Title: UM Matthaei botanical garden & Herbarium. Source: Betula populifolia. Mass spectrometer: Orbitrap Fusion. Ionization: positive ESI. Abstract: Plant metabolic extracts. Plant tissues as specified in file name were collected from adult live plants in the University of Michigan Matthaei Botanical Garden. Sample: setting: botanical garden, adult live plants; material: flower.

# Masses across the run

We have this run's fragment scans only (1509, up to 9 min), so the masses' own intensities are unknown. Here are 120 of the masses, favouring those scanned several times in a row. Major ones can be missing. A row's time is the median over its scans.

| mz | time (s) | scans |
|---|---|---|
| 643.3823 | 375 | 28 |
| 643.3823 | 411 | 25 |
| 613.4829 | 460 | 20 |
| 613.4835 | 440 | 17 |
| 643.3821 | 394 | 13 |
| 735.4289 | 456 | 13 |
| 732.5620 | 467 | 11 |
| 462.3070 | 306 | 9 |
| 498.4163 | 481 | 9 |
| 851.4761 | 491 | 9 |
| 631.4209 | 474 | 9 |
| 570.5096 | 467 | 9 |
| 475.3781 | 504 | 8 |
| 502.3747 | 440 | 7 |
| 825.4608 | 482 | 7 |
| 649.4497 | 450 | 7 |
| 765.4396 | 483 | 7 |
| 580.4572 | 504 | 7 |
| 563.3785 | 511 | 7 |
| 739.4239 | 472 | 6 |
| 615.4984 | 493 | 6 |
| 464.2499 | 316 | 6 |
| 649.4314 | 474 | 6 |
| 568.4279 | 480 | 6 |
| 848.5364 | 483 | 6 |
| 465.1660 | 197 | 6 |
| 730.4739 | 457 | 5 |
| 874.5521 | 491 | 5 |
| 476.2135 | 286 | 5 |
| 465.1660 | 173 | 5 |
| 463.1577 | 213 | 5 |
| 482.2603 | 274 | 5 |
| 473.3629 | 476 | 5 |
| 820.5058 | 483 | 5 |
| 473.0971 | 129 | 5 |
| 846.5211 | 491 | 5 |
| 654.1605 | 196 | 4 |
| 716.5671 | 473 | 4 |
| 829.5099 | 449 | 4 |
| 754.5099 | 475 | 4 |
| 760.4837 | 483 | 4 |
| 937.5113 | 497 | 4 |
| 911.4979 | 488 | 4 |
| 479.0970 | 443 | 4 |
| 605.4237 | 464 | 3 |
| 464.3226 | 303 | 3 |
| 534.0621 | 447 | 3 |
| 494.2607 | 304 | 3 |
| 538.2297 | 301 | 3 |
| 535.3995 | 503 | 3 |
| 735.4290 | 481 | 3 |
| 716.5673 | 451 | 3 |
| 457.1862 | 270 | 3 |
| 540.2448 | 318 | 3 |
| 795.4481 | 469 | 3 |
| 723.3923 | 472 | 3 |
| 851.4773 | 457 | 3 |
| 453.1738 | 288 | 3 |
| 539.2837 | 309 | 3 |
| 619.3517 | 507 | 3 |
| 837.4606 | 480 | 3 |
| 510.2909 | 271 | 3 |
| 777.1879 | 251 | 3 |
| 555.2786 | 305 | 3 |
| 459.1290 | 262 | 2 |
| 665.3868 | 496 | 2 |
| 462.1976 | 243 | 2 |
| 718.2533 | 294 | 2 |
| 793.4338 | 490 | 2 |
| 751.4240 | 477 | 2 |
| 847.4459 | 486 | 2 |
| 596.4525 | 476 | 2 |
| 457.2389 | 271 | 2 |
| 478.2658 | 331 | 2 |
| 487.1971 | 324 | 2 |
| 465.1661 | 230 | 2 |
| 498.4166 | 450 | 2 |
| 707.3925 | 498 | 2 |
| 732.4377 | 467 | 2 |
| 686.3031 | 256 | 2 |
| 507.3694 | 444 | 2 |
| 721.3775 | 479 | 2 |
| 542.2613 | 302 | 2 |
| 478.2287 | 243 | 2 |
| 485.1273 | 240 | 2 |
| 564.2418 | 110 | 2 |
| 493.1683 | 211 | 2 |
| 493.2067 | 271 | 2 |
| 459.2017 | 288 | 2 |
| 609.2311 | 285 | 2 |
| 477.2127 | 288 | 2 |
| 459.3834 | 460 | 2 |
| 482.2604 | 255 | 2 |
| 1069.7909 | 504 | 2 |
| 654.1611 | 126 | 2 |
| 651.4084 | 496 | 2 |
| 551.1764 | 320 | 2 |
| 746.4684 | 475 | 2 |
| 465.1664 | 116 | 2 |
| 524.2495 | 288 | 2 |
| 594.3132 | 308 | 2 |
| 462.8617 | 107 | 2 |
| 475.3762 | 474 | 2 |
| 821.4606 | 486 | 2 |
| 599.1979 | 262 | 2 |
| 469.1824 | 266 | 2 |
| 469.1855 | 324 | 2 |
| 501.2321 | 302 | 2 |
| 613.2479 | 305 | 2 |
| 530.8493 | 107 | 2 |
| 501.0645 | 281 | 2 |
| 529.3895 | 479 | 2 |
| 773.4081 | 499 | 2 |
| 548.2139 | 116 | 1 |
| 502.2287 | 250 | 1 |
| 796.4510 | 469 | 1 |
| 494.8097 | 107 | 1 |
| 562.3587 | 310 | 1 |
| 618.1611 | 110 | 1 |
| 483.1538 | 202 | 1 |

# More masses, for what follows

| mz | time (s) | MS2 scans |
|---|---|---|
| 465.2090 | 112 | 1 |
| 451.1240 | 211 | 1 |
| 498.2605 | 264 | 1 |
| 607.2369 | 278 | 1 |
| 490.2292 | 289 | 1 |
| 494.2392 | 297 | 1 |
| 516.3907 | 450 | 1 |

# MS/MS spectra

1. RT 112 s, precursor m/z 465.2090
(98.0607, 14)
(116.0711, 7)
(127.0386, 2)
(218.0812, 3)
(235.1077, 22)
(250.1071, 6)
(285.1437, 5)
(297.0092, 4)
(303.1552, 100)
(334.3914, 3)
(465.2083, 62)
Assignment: [M+H]+ of C19H32N2O11; a weak lead is COC1=C(NC(CCC(N)=O)COC2OC(CO)C(O)C(O)C2O)CC(O)(CO)CC1=O or something close to it.
Annotated peaks:
- m/z 465.2083 C19H33N2O11+ precursor
- m/z 303.1552 C13H23N2O6+ (C6H10O5 lost)
- m/z 285.1437 C13H21N2O5+ (C6H12O6 lost)
- m/z 250.1071 C13H16NO4+
- m/z 235.1077 C12H15N2O3+
- m/z 116.0711 C5H10NO2+
- m/z 98.0607 C5H8NO+
Chance of each structure for C19H32N2O11 [M+H]+:
- 38% COC1=C(NC(CCC(N)=O)COC2OC(CO)C(O)C(O)C2O)CC(O)(CO)CC1=O
- 18% COC1=C(NC(CCC(N)=O)COC2C(CO)OC(O)C(O)C2O)CC(O)(CO)CC1=O
- 3% COC1=C(NC(CO)CCC(N)=O)CC(CO)(OC2C(CO)OC(O)C(O)C2O)CC1=O
- 41% other

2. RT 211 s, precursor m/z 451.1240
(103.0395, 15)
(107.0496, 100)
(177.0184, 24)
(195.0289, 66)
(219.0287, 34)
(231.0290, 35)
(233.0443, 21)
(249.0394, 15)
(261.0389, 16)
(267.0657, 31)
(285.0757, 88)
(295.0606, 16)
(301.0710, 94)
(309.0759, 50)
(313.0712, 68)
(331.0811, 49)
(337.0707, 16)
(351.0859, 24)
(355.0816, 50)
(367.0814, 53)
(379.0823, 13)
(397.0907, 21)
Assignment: C21H22O11, [M+H]+: O=C1c2c(cc(O)c(C3OC(CO)C(O)C(O)C3O)c2O)OC(c2ccc(O)cc2)C1O or an isomer (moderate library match). (Phenylpropanoids and polyketides / Flavonoids).
Annotated peaks:
- m/z 397.0907 C21H17O8+ (3 H2O lost)
- m/z 379.0823 C21H15O7+
- m/z 367.0814 C20H15O7+
- m/z 355.0816 C19H15O7+
- m/z 351.0859 C20H15O6+
- m/z 313.0712 C17H13O6+ (C4H10O5 lost)
- m/z 309.0759 C18H13O5+
- m/z 301.0710 C16H13O6+ (C5H10O5 lost)
- m/z 285.0757 C16H13O5+ (C5H10O6 lost)
- m/z 267.0657 C16H11O4+ (C5H12O7 lost)
- m/z 261.0389 C13H9O6+ (C8H14O5 lost)
- m/z 249.0394 C12H9O6+
- m/z 231.0290 C12H7O5+
- m/z 219.0287 C11H7O5+
- m/z 195.0289 C9H7O5+
- m/z 177.0184 C9H5O4+
- m/z 107.0496 C7H7O+

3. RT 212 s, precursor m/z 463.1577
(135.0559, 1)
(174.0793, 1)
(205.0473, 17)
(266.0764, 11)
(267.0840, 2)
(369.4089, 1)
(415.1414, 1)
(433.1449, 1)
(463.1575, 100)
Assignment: Tentatively COc1cc(C(O)C(CO)Oc2c(OC)cc(C(O)C(O)CO)cc2OC)ccc1O (C21H28O10, [M+Na]+).
Annotated peaks:
- m/z 463.1575 C21H28NaO10+ precursor
- m/z 267.0840 C11H16NaO6+ (C10H12O4 lost)
- m/z 266.0764 C11H15NaO6+•
- m/z 205.0473 C9H10NaO4+
Chance of each structure for C21H28O10 [M+Na]+:
- 61% COc1cc(C(O)C(CO)Oc2c(OC)cc(C(O)C(O)CO)cc2OC)ccc1O
- 39% other

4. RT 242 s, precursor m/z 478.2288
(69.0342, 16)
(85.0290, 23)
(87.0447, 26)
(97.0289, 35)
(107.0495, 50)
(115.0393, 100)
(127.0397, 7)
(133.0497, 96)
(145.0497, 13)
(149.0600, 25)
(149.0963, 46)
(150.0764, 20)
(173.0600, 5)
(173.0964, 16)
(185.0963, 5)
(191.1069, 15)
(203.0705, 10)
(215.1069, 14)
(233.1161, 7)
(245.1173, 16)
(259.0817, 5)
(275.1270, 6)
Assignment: C21H32O11, [M+NH4]+, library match (level 2). SMILES CC(CCc1ccc(O)cc1)OC1OC(COC2OCC(O)(CO)C2O)C(O)C(O)C1O Stereochemistry is not determined. (Fatty Acyls).
Annotated peaks:
- m/z 259.0817 C11H15O7+
- m/z 245.1173 C15H17O3+
- m/z 215.1069 C14H15O2+
- m/z 203.0705 C12H11O3+
- m/z 191.1069 C12H15O2+
- m/z 185.0963 C13H13O+
- m/z 173.0964 C12H13O+
- m/z 173.0600 C11H9O2+
- m/z 150.0764 C5H12NO4+
- m/z 149.0963 C10H13O+
- m/z 149.0600 C9H9O2+
- m/z 145.0497 C6H9O4+
- m/z 133.0497 C5H9O4+
- m/z 127.0397 C6H7O3+
- m/z 115.0393 C5H7O3+
- m/z 107.0495 C7H7O+
- m/z 97.0289 C5H5O2+
- m/z 87.0447 C4H7O2+
- m/z 85.0290 C4H5O2+
- m/z 69.0342 C4H5O+

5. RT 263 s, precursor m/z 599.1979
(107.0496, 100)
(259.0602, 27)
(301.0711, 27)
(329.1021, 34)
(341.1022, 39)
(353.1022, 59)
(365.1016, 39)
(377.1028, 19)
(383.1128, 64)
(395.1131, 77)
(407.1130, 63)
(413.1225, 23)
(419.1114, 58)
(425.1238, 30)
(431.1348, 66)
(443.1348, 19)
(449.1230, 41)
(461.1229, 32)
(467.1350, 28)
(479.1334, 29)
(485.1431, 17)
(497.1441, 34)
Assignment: [M+H]+ of C27H34O15, probably Phloretin + C-Hex, C-Hex, O=C(CCc1ccc(O)cc1)c1c(O)c(C2OC(CO)C(O)C(O)C2O)c(O)c(C2OC(CO)C(O)C(O)C2O)c1O. Class: Linear 1,3-diarylpropanoids.
Annotated peaks:
- m/z 497.1441 C26H25O10+
- m/z 485.1431 C25H25O10+
- m/z 479.1334 C26H23O9+
- m/z 467.1350 C25H23O9+
- m/z 449.1230 C25H21O8+
- m/z 431.1348 C22H23O9+ (C5H12O6 lost)
- m/z 419.1114 C24H19O7+
- m/z 341.1022 C19H17O6+
- m/z 329.1021 C18H17O6+
- m/z 301.0711 C16H13O6+
- m/z 259.0602 C14H11O5+
- m/z 107.0496 C7H7O+ hydroxybenzyl
Chance of each structure for C27H34O15 [M+H]+:
- 75% Phloretin + C-Hex, C-Hex, O=C(CCc1ccc(O)cc1)c1c(O)c(C2OC(CO)C(O)C(O)C2O)c(O)c(C2OC(CO)C(O)C(O)C2O)c1O
- 4% O=C(CCc1cc(C2OC(CO)C(O)C(O)C2O)c(O)c(C2OC(CO)C(O)C(O)C2O)c1)c1c(O)cc(O)cc1O
- 21% other

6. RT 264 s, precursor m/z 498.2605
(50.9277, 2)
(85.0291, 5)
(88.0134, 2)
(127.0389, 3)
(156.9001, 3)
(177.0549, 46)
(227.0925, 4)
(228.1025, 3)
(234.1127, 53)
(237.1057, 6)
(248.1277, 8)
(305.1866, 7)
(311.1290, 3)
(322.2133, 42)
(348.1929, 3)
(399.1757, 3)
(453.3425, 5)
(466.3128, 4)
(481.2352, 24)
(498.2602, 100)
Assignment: [M+H]+ of C27H35N3O6: Di-feruloyl-spermidine, COc1cc(C=CC(=O)NCCCCNCCCNC(=O)C=Cc2ccc(O)c(OC)c2)ccc1O, or an isomer much like it. Class: Phenols.
Annotated peaks:
- m/z 498.2602 C27H36N3O6+ precursor
- m/z 481.2352 C27H33N2O6+ (NH3 lost)
- m/z 348.1929 C18H26N3O4+ (C9H10O2 lost)
- m/z 322.2133 C17H28N3O3+ (C10H8O3 lost)
- m/z 311.1290 C19H19O4+ (C8H17N3O2 lost)
- m/z 305.1866 C17H25N2O3+ (C10H11NO3 lost)
- m/z 248.1277 C14H18NO3+
- m/z 234.1127 C13H16NO3+
- m/z 228.1025 C14H14NO2+
- m/z 227.0925 C11H15O5+
- m/z 177.0549 C10H9O3+
- m/z 127.0389 C6H7O3+
- m/z 85.0291 C4H5O2+
Chance of each structure for C27H35N3O6 [M+H]+:
- 40% Di-feruloyl-spermidine, COc1cc(C=CC(=O)NCCCCNCCCNC(=O)C=Cc2ccc(O)c(OC)c2)ccc1O
- 14% COc1cc(C=CC(=O)NCCCN(CCCCN)C(=O)C=Cc2ccc(O)c(OC)c2)ccc1O
- 10% COc1cc(C=CC(=O)NCCCCN(CCCN)C(=O)C=Cc2ccc(O)c(OC)c2)ccc1O
- 36% other

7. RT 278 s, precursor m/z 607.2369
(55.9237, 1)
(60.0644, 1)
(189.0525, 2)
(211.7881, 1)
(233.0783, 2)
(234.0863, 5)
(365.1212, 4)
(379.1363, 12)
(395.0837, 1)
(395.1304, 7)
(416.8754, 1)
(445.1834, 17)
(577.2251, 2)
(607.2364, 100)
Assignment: [M+Na]+ of C28H40O13; a weak lead is COc1cc(CCCO)cc(OC)c1OC(CO)Cc1cc(OC)c(OC2OC(CO)C(O)C(O)C2O)c(OC)c1 or something close to it. Class: Lignan glycosides.
Annotated peaks:
- m/z 607.2364 C28H40NaO13+ precursor
- m/z 577.2251 C27H38NaO12+ (CH2O lost)
- m/z 445.1834 C22H30NaO8+ (C6H10O5 lost)
- m/z 395.1304 C17H24NaO9+
- m/z 395.0837 C14H19O13+
- m/z 379.1363 C17H24NaO8+
- m/z 365.1212 C16H22NaO8+
- m/z 234.0863 C11H15NaO4+•
- m/z 233.0783 C11H14NaO4+
- m/z 189.0525 C9H10NaO3+

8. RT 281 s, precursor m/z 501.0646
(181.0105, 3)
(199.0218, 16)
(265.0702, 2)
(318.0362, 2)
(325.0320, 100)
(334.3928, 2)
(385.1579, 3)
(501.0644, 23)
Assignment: [M+Na]+ of C21H18O13; probably Quercetin-3-O-glucuronide, O=C(O)C1OC(Oc2c(-c3ccc(O)c(O)c3)oc3cc(O)cc(O)c3c2=O)C(O)C(O)C1O or a near isomer. Class: Flavonoids.
Annotated peaks:
- m/z 501.0644 C21H18NaO13+ precursor
- m/z 325.0320 C15H10NaO7+ (C6H8O6 lost)
- m/z 199.0218 C6H8NaO6+

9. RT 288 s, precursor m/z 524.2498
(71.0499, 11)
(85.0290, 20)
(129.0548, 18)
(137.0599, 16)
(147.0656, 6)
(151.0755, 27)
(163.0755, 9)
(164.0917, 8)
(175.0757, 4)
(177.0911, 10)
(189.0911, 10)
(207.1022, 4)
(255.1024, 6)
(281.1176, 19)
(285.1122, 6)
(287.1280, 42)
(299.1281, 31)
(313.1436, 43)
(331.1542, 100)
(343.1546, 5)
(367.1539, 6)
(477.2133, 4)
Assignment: Tentative: Icariside E4 (C26H34O10, [M+NH4]+), COc1cc(C2Oc3c(OC)cc(CCCO)cc3C2CO)ccc1OC1OC(C)C(O)C(O)C1O, or a close isomer. (2-arylbenzofuran flavonoids).
Annotated peaks:
- m/z 477.2133 C25H33O9+ (CH5NO lost)
- m/z 343.1546 C20H23O5+ (C6H15NO5 lost)
- m/z 331.1542 C19H23O5+ (C7H15NO5 lost)
- m/z 313.1436 C19H21O4+
- m/z 287.1280 C17H19O4+
- m/z 177.0911 C11H13O2+
- m/z 175.0757 C11H11O2+
- m/z 164.0917 C6H14NO4+
- m/z 163.0755 C10H11O2+
- m/z 151.0755 C9H11O2+
- m/z 147.0656 C6H11O4+
- m/z 137.0599 C8H9O2+
- m/z 129.0548 C6H9O3+
- m/z 85.0290 C4H5O2+
- m/z 71.0499 C4H7O+

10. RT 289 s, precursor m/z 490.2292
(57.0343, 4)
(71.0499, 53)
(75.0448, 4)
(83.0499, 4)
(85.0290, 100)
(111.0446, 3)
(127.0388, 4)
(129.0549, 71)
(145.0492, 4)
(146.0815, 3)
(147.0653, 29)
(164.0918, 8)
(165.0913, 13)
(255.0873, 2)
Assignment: [M+NH4]+ of C22H32O11; a weak lead is Eugenol rutinoside, C=CCc1ccc(OC2OC(COC3OC(C)C(O)C(O)C3O)C(O)C(O)C2O)c(OC)c1 or something close to it.
Annotated peaks:
- m/z 165.0913 C10H13O2+
- m/z 164.0918 C6H14NO4+
- m/z 147.0653 C6H11O4+
- m/z 129.0549 C6H9O3+
- m/z 127.0388 C6H7O3+
- m/z 85.0290 C4H5O2+
- m/z 83.0499 C5H7O+
- m/z 75.0448 C3H7O2+
- m/z 71.0499 C4H7O+
Chance of each structure for C22H32O11 [M+NH4]+:
- 35% Eugenol rutinoside, C=CCc1ccc(OC2OC(COC3OC(C)C(O)C(O)C3O)C(O)C(O)C2O)c(OC)c1
- 65% other

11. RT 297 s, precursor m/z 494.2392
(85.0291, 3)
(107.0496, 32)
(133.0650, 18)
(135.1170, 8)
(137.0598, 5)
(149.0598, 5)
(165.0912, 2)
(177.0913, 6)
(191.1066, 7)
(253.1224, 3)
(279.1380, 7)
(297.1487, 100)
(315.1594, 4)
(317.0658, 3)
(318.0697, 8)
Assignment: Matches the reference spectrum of 1,7-bis(4-hydroxyphenyl)-5-[(2R,3R,4S,5S,6R)-3,4,5-trihydroxy-6-(hydroxymethyl)oxan-2-yl]oxyheptan-3-one. Formula C25H32O9, ion [M+NH4]+, structure O=C(CCc1ccc(O)cc1)CC(CCc1ccc(O)cc1)OC1OC(CO)C(O)C(O)C1O. Isomers are not excluded. Compound class: Diarylheptanoids.
Annotated peaks:
- m/z 315.1594 C19H23O4+ (C6H13NO5 lost)
- m/z 297.1487 C19H21O3+ (C6H15NO6 lost)
- m/z 191.1066 C12H15O2+
- m/z 177.0913 C11H13O2+
- m/z 165.0912 C10H13O2+
- m/z 149.0598 C9H9O2+
- m/z 133.0650 C9H9O+
- m/z 107.0496 C7H7O+

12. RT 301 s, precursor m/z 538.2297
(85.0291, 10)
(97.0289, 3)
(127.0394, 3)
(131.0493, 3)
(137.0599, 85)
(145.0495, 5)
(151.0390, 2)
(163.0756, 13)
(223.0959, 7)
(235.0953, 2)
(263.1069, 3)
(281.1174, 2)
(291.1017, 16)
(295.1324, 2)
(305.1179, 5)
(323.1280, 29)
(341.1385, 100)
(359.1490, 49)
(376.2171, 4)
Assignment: [M+NH4]+ of C26H32O11; a weak lead is Matairesinoside, COc1cc(CC2COC(=O)C2Cc2ccc(OC3OC(CO)C(O)C(O)C3O)c(OC)c2)ccc1O or something close to it. Class: Lignan glycosides.
Annotated peaks:
- m/z 359.1490 C20H23O6+ (C6H13NO5 lost)
- m/z 341.1385 C20H21O5+ (C6H15NO6 lost)
- m/z 291.1017 C19H15O3+
- m/z 223.0959 C12H15O4+
- m/z 163.0756 C10H11O2+
- m/z 145.0495 C6H9O4+
- m/z 137.0599 C8H9O2+
- m/z 85.0291 C4H5O2+

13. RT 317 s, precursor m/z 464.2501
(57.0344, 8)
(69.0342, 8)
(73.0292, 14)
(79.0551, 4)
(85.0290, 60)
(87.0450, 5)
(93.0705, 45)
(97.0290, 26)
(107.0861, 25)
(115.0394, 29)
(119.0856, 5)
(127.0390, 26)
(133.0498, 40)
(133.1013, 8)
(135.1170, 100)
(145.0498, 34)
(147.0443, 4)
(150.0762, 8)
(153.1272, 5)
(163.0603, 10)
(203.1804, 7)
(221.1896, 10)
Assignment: Level 3: C21H34O10 | [M+NH4]+ | CC1(C)C2CC=C(COC3OC(COC4OCC(O)(CO)C4O)C(O)C(O)C3O)C1C2 or isomer The spectrum does not separate it from [(1S,5R)-6,6-Dimethylbicyclo[3.1.1]hept-2-en-2-yl]methyl 6-O-alpha-L-arabinopyranosyl-beta-D-glucopyranoside (CC1(C)C2CC=C(COC3OC(COC4OCC(O)C(O)C4O)C(O)C(O)C3O)C1C2). Class: Prenol lipids.
Annotated peaks:
- m/z 163.0603 C6H11O5+
- m/z 150.0762 C5H12NO4+
- m/z 145.0498 C6H9O4+
- m/z 135.1170 C10H15+
- m/z 133.1013 C10H13+
- m/z 133.0498 C5H9O4+
- m/z 127.0390 C6H7O3+
- m/z 115.0394 C5H7O3+
- m/z 107.0861 C8H11+
- m/z 97.0290 C5H5O2+
- m/z 93.0705 C7H9+
- m/z 87.0450 C4H7O2+
- m/z 85.0290 C4H5O2+
- m/z 79.0551 C6H7+
- m/z 73.0292 C3H5O2+
- m/z 69.0342 C4H5O+
- m/z 57.0344 C3H5O+

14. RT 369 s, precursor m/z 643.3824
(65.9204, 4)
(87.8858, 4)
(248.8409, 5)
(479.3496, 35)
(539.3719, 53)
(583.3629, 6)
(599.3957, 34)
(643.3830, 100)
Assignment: C35H56NaO9+; most likely C35H56O9 as [M+Na]+. No structure assigned.
Annotated peaks:
- m/z 643.3830 C35H56NaO9+ precursor
- m/z 479.3496 C30H48NaO3+ (C5H8O6 lost)
Chance of each structure for C35H56O9 [M+Na]+:
- 24% CC(=O)OC1CC2C3(C)CCC(OC(=O)CC(=O)O)C(C)(C)C3CCC2(C)C2(C)CCC(O)(C3(C)CCC(C(C)(C)O)O3)C12
- 76% other

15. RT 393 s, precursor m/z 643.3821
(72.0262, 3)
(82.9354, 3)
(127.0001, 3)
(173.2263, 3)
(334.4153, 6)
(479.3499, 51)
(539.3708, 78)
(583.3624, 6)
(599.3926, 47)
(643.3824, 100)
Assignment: C35H56NaO9+; most likely C35H56O9 as [M+Na]+. No structure assigned.
Annotated peaks:
- m/z 643.3824 C35H56NaO9+ precursor
- m/z 599.3926 C34H56NaO7+ (CO2 lost)
- m/z 479.3499 C30H48NaO3+ (C5H8O6 lost)
- m/z 127.0001 C3H4NaO4+
Chance of each structure for C35H56O9 [M+Na]+:
- 24% CC(=O)OC1CC2C3(C)CCC(OC(=O)CC(=O)O)C(C)(C)C3CCC2(C)C2(C)CCC(O)(C3(C)CCC(C(C)(C)O)O3)C12
- 76% other

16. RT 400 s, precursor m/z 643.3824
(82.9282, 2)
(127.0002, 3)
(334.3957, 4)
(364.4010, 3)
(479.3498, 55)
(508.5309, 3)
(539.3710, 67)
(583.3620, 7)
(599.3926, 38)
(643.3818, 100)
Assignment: C35H56NaO9+; most likely C35H56O9 as [M+Na]+. No structure assigned.
Annotated peaks:
- m/z 643.3818 C35H56NaO9+ precursor
- m/z 599.3926 C34H56NaO7+ (CO2 lost)
- m/z 583.3620 C33H52NaO7+ (C2H4O2 lost)
- m/z 479.3498 C30H48NaO3+ (C5H8O6 lost)
Chance of each structure for C35H56O9 [M+Na]+:
- 24% CC(=O)OC1CC2C3(C)CCC(OC(=O)CC(=O)O)C(C)(C)C3CCC2(C)C2(C)CCC(O)(C3(C)CCC(C(C)(C)O)O3)C12
- 76% other

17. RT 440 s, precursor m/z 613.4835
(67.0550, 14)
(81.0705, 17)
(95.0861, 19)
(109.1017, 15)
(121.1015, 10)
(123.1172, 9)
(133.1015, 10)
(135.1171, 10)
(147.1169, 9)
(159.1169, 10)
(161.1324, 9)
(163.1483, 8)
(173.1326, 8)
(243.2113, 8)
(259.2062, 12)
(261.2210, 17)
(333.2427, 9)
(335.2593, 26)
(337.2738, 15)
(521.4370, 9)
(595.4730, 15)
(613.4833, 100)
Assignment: C39H65O5+; most likely C39H64O5 as [M+H]+. No structure assigned. Class: Glycerolipids.
Annotated peaks:
- m/z 613.4833 C39H65O5+ precursor
- m/z 595.4730 C39H63O4+ (H2O lost)
- m/z 521.4370 C36H57O2+ (C3H8O3 lost)
- m/z 337.2738 C21H37O3+
- m/z 335.2593 C21H35O3+
- m/z 333.2427 C21H33O3+
- m/z 261.2210 C18H29O+
- m/z 259.2062 C18H27O+
- m/z 243.2113 C18H27+
- m/z 173.1326 C13H17+
- m/z 163.1483 C12H19+
- m/z 161.1324 C12H17+
- m/z 159.1169 C12H15+
- m/z 147.1169 C11H15+
- m/z 135.1171 C10H15+
- m/z 133.1015 C10H13+
- m/z 123.1172 C9H15+
- m/z 121.1015 C9H13+
- m/z 109.1017 C8H13+
- m/z 95.0861 C7H11+
- m/z 81.0705 C6H9+
- m/z 67.0550 C5H7+

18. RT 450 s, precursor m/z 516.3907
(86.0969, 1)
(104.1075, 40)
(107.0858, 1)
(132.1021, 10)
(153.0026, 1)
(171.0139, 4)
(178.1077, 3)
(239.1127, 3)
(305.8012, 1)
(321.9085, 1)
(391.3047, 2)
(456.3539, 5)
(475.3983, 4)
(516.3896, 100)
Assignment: [M+H]+ of C28H53NO7; a weak lead is LDGCC 18:1, CCCCCCCCC=CCCCCCCCC(=O)OCC(O)COC(OCC[N+](C)(C)C)C(=O)[O-] or something close to it. A better scan would help confirm this.
Annotated peaks:
- m/z 516.3896 C28H54NO7+ precursor
- m/z 391.3047 C21H43O6+ (C7H11NO lost)
- m/z 239.1127 C9H19O7+
- m/z 178.1077 C7H16NO4+
- m/z 132.1021 C6H14NO2+
- m/z 104.1075 C5H14NO+

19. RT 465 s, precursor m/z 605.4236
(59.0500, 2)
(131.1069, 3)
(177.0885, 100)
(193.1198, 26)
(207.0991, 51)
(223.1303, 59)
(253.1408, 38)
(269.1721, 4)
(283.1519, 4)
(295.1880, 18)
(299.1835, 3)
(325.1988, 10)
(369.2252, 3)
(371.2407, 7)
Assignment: [M+Na]+ of C30H62O10; probably Polidocanol, CCCCCCCCCCCCOCCOCCOCCOCCOCCOCCOCCOCCOCCO or a near isomer. Class: Organooxygen compounds. Another ion of the same compound would help confirm this.
Annotated peaks:
- m/z 371.2407 C18H36NaO6+

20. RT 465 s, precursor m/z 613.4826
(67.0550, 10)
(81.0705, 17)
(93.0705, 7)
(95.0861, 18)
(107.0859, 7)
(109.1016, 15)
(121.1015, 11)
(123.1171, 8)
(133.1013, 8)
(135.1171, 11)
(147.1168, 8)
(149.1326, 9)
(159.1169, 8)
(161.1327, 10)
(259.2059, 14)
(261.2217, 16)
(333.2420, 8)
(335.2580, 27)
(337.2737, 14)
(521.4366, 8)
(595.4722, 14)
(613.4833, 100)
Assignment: C39H65O5+; most likely C39H64O5 as [M+H]+. No structure assigned. Class: Glycerolipids.
Annotated peaks:
- m/z 613.4833 C39H65O5+ precursor
- m/z 595.4722 C39H63O4+ (H2O lost)
- m/z 521.4366 C36H57O2+ (C3H8O3 lost)
- m/z 337.2737 C21H37O3+
- m/z 335.2580 C21H35O3+
- m/z 333.2420 C21H33O3+
- m/z 261.2217 C18H29O+
- m/z 259.2059 C18H27O+
- m/z 161.1327 C12H17+
- m/z 159.1169 C12H15+
- m/z 149.1326 C11H17+
- m/z 147.1168 C11H15+
- m/z 135.1171 C10H15+
- m/z 133.1013 C10H13+
- m/z 123.1171 C9H15+
- m/z 121.1015 C9H13+
- m/z 109.1016 C8H13+
- m/z 107.0859 C8H11+
- m/z 95.0861 C7H11+
- m/z 93.0705 C7H9+
- m/z 81.0705 C6H9+
- m/z 67.0550 C5H7+

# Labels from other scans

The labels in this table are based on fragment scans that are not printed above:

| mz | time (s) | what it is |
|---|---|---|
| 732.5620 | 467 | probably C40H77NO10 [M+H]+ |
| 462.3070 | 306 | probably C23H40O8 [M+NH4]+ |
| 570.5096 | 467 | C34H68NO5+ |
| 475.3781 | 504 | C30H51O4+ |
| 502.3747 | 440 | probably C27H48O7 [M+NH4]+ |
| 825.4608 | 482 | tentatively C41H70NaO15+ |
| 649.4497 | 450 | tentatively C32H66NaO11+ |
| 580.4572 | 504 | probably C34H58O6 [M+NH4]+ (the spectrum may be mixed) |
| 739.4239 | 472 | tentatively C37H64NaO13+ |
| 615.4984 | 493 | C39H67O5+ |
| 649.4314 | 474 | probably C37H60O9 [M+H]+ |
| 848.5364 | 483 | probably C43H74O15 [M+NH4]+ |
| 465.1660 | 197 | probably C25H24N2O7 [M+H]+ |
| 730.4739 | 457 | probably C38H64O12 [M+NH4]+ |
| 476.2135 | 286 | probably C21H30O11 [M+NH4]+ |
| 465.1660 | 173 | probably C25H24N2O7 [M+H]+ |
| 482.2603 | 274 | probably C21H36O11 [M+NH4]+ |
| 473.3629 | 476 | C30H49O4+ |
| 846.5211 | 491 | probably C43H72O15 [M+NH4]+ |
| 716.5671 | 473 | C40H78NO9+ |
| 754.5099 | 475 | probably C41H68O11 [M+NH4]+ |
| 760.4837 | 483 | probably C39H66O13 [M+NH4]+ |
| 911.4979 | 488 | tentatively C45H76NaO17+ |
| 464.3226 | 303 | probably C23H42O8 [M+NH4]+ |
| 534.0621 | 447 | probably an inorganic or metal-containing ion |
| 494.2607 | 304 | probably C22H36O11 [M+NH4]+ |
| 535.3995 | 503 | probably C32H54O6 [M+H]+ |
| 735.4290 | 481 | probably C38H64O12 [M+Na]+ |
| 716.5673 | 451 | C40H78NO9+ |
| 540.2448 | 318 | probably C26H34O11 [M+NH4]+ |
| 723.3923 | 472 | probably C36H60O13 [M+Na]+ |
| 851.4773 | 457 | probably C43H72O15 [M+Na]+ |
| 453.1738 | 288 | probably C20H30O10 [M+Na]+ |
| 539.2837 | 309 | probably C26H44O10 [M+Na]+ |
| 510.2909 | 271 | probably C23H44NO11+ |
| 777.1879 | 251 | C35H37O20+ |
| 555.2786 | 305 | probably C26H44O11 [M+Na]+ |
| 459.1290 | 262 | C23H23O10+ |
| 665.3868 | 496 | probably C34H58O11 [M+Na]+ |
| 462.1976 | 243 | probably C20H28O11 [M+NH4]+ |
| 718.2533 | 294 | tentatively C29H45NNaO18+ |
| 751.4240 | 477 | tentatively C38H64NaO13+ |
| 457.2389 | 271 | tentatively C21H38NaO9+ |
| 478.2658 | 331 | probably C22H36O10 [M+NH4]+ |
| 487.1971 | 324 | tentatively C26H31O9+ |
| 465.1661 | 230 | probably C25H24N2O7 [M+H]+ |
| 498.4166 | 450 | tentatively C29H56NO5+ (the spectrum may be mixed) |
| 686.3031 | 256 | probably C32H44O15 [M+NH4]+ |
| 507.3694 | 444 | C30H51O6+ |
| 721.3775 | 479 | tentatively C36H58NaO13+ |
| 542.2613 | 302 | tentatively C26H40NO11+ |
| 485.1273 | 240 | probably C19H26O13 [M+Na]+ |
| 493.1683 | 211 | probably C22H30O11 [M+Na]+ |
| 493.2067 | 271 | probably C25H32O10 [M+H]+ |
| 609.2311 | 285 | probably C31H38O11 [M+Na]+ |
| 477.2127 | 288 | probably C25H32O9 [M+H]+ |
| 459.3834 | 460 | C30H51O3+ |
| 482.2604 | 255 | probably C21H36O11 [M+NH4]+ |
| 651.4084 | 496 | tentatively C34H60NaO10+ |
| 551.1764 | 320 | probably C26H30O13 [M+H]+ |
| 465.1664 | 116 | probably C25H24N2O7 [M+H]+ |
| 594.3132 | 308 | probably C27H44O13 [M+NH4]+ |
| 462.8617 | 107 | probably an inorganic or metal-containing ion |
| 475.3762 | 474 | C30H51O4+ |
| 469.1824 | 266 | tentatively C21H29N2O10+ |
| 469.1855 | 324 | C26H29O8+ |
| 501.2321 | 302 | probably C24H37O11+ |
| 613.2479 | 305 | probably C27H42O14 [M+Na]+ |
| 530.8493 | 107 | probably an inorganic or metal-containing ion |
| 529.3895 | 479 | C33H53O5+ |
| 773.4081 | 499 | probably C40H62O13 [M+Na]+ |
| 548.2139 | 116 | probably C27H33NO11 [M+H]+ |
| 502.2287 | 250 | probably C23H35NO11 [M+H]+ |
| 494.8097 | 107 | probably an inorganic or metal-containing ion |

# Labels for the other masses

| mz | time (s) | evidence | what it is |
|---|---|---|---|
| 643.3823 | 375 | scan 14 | probably C35H56O9 [M+Na]+ |
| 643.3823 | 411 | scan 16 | probably C35H56O9 [M+Na]+ |
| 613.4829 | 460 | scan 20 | probably C39H64O5 [M+H]+ |
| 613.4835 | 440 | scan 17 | probably C39H64O5 [M+H]+ |
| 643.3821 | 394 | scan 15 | probably C35H56O9 [M+Na]+ |
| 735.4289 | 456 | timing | probably [M+Na]+ of the molecule that gives 730.4739 (C38H64O12) |
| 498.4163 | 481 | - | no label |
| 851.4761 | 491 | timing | probably [M+Na]+ of the molecule that gives 846.5211 (C43H72O15) |
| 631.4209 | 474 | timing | probably [M+H-H2O]+ of the molecule that gives 649.4314 (C37H60O9) |
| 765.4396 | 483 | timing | probably [M+Na]+ of the molecule that gives 760.4837 (C39H66O13) |
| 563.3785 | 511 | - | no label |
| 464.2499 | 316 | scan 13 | tentatively CC1(C)C2CC=C(COC3OC(COC4OCC(O)(CO)C4O)C(O)C(O)C3O)C1C2 or an isomer, C21H34O10 [M+NH4]+ |
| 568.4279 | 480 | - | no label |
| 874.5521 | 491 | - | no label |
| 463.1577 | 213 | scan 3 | tentatively COc1cc(C(O)C(CO)Oc2c(OC)cc(C(O)C(O)CO)cc2OC)ccc1O, C21H28O10 [M+Na]+ |
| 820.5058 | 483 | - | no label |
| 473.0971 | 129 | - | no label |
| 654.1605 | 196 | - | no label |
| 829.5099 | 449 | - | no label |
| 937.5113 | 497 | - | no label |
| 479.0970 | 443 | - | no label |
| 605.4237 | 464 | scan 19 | likely Polidocanol or an isomer, C30H62O10 [M+Na]+, usually a lab contaminant |
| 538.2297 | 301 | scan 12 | tentatively Matairesinoside or an isomer, C26H32O11 [M+NH4]+ |
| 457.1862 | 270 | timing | probably [M+H-2H2O]+ of the molecule that gives 493.2067 (C25H32O10) |
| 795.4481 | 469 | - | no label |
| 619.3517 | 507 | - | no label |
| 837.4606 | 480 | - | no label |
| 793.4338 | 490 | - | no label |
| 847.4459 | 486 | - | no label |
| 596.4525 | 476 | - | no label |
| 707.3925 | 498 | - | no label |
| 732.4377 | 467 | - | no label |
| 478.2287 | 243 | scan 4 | putatively CC(CCc1ccc(O)cc1)OC1OC(COC2OCC(O)(CO)C2O)C(O)C(O)C1O or an isomer, C21H32O11 [M+NH4]+ |
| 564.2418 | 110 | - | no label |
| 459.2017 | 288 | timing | probably [M+H-H2O]+ of the molecule that gives 477.2127 (C25H32O9) |
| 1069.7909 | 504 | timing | probably [2M+H]+ of the molecule that gives 535.3995 (C32H54O6) |
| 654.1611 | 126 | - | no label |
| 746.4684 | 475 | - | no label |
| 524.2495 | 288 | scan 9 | tentatively Icariside E4 or an isomer, C26H34O10 [M+NH4]+ |
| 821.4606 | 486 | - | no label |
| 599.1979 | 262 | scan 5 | likely Phloretin + C-Hex, C-Hex, C27H34O15 [M+H]+ |
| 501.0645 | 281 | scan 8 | likely Quercetin-3-O-glucuronide or an isomer, C21H18O13 [M+Na]+ |
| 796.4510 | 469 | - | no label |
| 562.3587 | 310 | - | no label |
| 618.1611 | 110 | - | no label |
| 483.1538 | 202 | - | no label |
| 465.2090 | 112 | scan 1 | tentatively COC1=C(NC(CCC(N)=O)COC2OC(CO)C(O)C(O)C2O)CC(O)(CO)CC1=O or an isomer, C19H32N2O11 [M+H]+ |
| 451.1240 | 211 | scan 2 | tentatively O=C1c2c(cc(O)c(C3OC(CO)C(O)C(O)C3O)c2O)OC(c2ccc(O)cc2)C1O or an isomer, C21H22O11 [M+H]+ |
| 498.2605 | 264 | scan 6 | Di-feruloyl-spermidine or an isomer, C27H35N3O6 [M+H]+ |
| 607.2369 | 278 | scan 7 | tentatively COc1cc(CCCO)cc(OC)c1OC(CO)Cc1cc(OC)c(OC2OC(CO)C(O)C(O)C2O)c(OC)c1 or an isomer, C28H40O13 [M+Na]+ |
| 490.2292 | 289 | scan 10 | tentatively Eugenol rutinoside or an isomer, C22H32O11 [M+NH4]+ |
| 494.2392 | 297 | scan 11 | putatively 1,7-bis(4-hydroxyphenyl)-5-[(2R,3R,4S,5S,6R)-3,4,5-trihydroxy-6-(hydroxymethyl)oxan-2-yl]oxyheptan-3-one or an isomer, C25H32O9 [M+NH4]+ |
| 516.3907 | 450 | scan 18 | tentatively LDGCC 18:1 or an isomer, C28H53NO7 [M+H]+ |

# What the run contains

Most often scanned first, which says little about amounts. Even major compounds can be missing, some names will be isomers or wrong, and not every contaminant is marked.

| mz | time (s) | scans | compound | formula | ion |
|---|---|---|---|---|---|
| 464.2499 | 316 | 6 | tentatively CC1(C)C2CC=C(COC3OC(COC4OCC(O)(CO)C4O)C(O)C(O)C3O)C1C2 or an isomer | C21H34O10 | [M+NH4]+ |
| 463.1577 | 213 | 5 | tentatively COc1cc(C(O)C(CO)Oc2c(OC)cc(C(O)C(O)CO)cc2OC)ccc1O | C21H28O10 | [M+Na]+ |
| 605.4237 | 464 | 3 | likely Polidocanol or an isomer, usually a lab contaminant | C30H62O10 | [M+Na]+ |
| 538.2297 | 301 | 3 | tentatively Matairesinoside or an isomer | C26H32O11 | [M+NH4]+ |
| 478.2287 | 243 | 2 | putatively CC(CCc1ccc(O)cc1)OC1OC(COC2OCC(O)(CO)C2O)C(O)C(O)C1O or an isomer | C21H32O11 | [M+NH4]+ |
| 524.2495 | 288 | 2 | tentatively Icariside E4 or an isomer | C26H34O10 | [M+NH4]+ |
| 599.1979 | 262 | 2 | likely Phloretin + C-Hex, C-Hex | C27H34O15 | [M+H]+ |
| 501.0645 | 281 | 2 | likely Quercetin-3-O-glucuronide or an isomer | C21H18O13 | [M+Na]+ |
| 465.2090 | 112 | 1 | tentatively COC1=C(NC(CCC(N)=O)COC2OC(CO)C(O)C(O)C2O)CC(O)(CO)CC1=O or an isomer | C19H32N2O11 | [M+H]+ |
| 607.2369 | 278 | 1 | tentatively COc1cc(CCCO)cc(OC)c1OC(CO)Cc1cc(OC)c(OC2OC(CO)C(O)C(O)C2O)c(OC)c1 or an isomer | C28H40O13 | [M+Na]+ |
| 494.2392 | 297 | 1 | putatively 1,7-bis(4-hydroxyphenyl)-5-[(2R,3R,4S,5S,6R)-3,4,5-trihydroxy-6-(hydroxymethyl)oxan-2-yl]oxyheptan-3-one or an isomer | C25H32O9 | [M+NH4]+ |
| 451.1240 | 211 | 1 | tentatively O=C1c2c(cc(O)c(C3OC(CO)C(O)C(O)C3O)c2O)OC(c2ccc(O)cc2)C1O or an isomer | C21H22O11 | [M+H]+ |
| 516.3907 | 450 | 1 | tentatively LDGCC 18:1 or an isomer | C28H53NO7 | [M+H]+ |
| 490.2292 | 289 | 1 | tentatively Eugenol rutinoside or an isomer | C22H32O11 | [M+NH4]+ |
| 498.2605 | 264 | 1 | Di-feruloyl-spermidine or an isomer | C27H35N3O6 | [M+H]+ |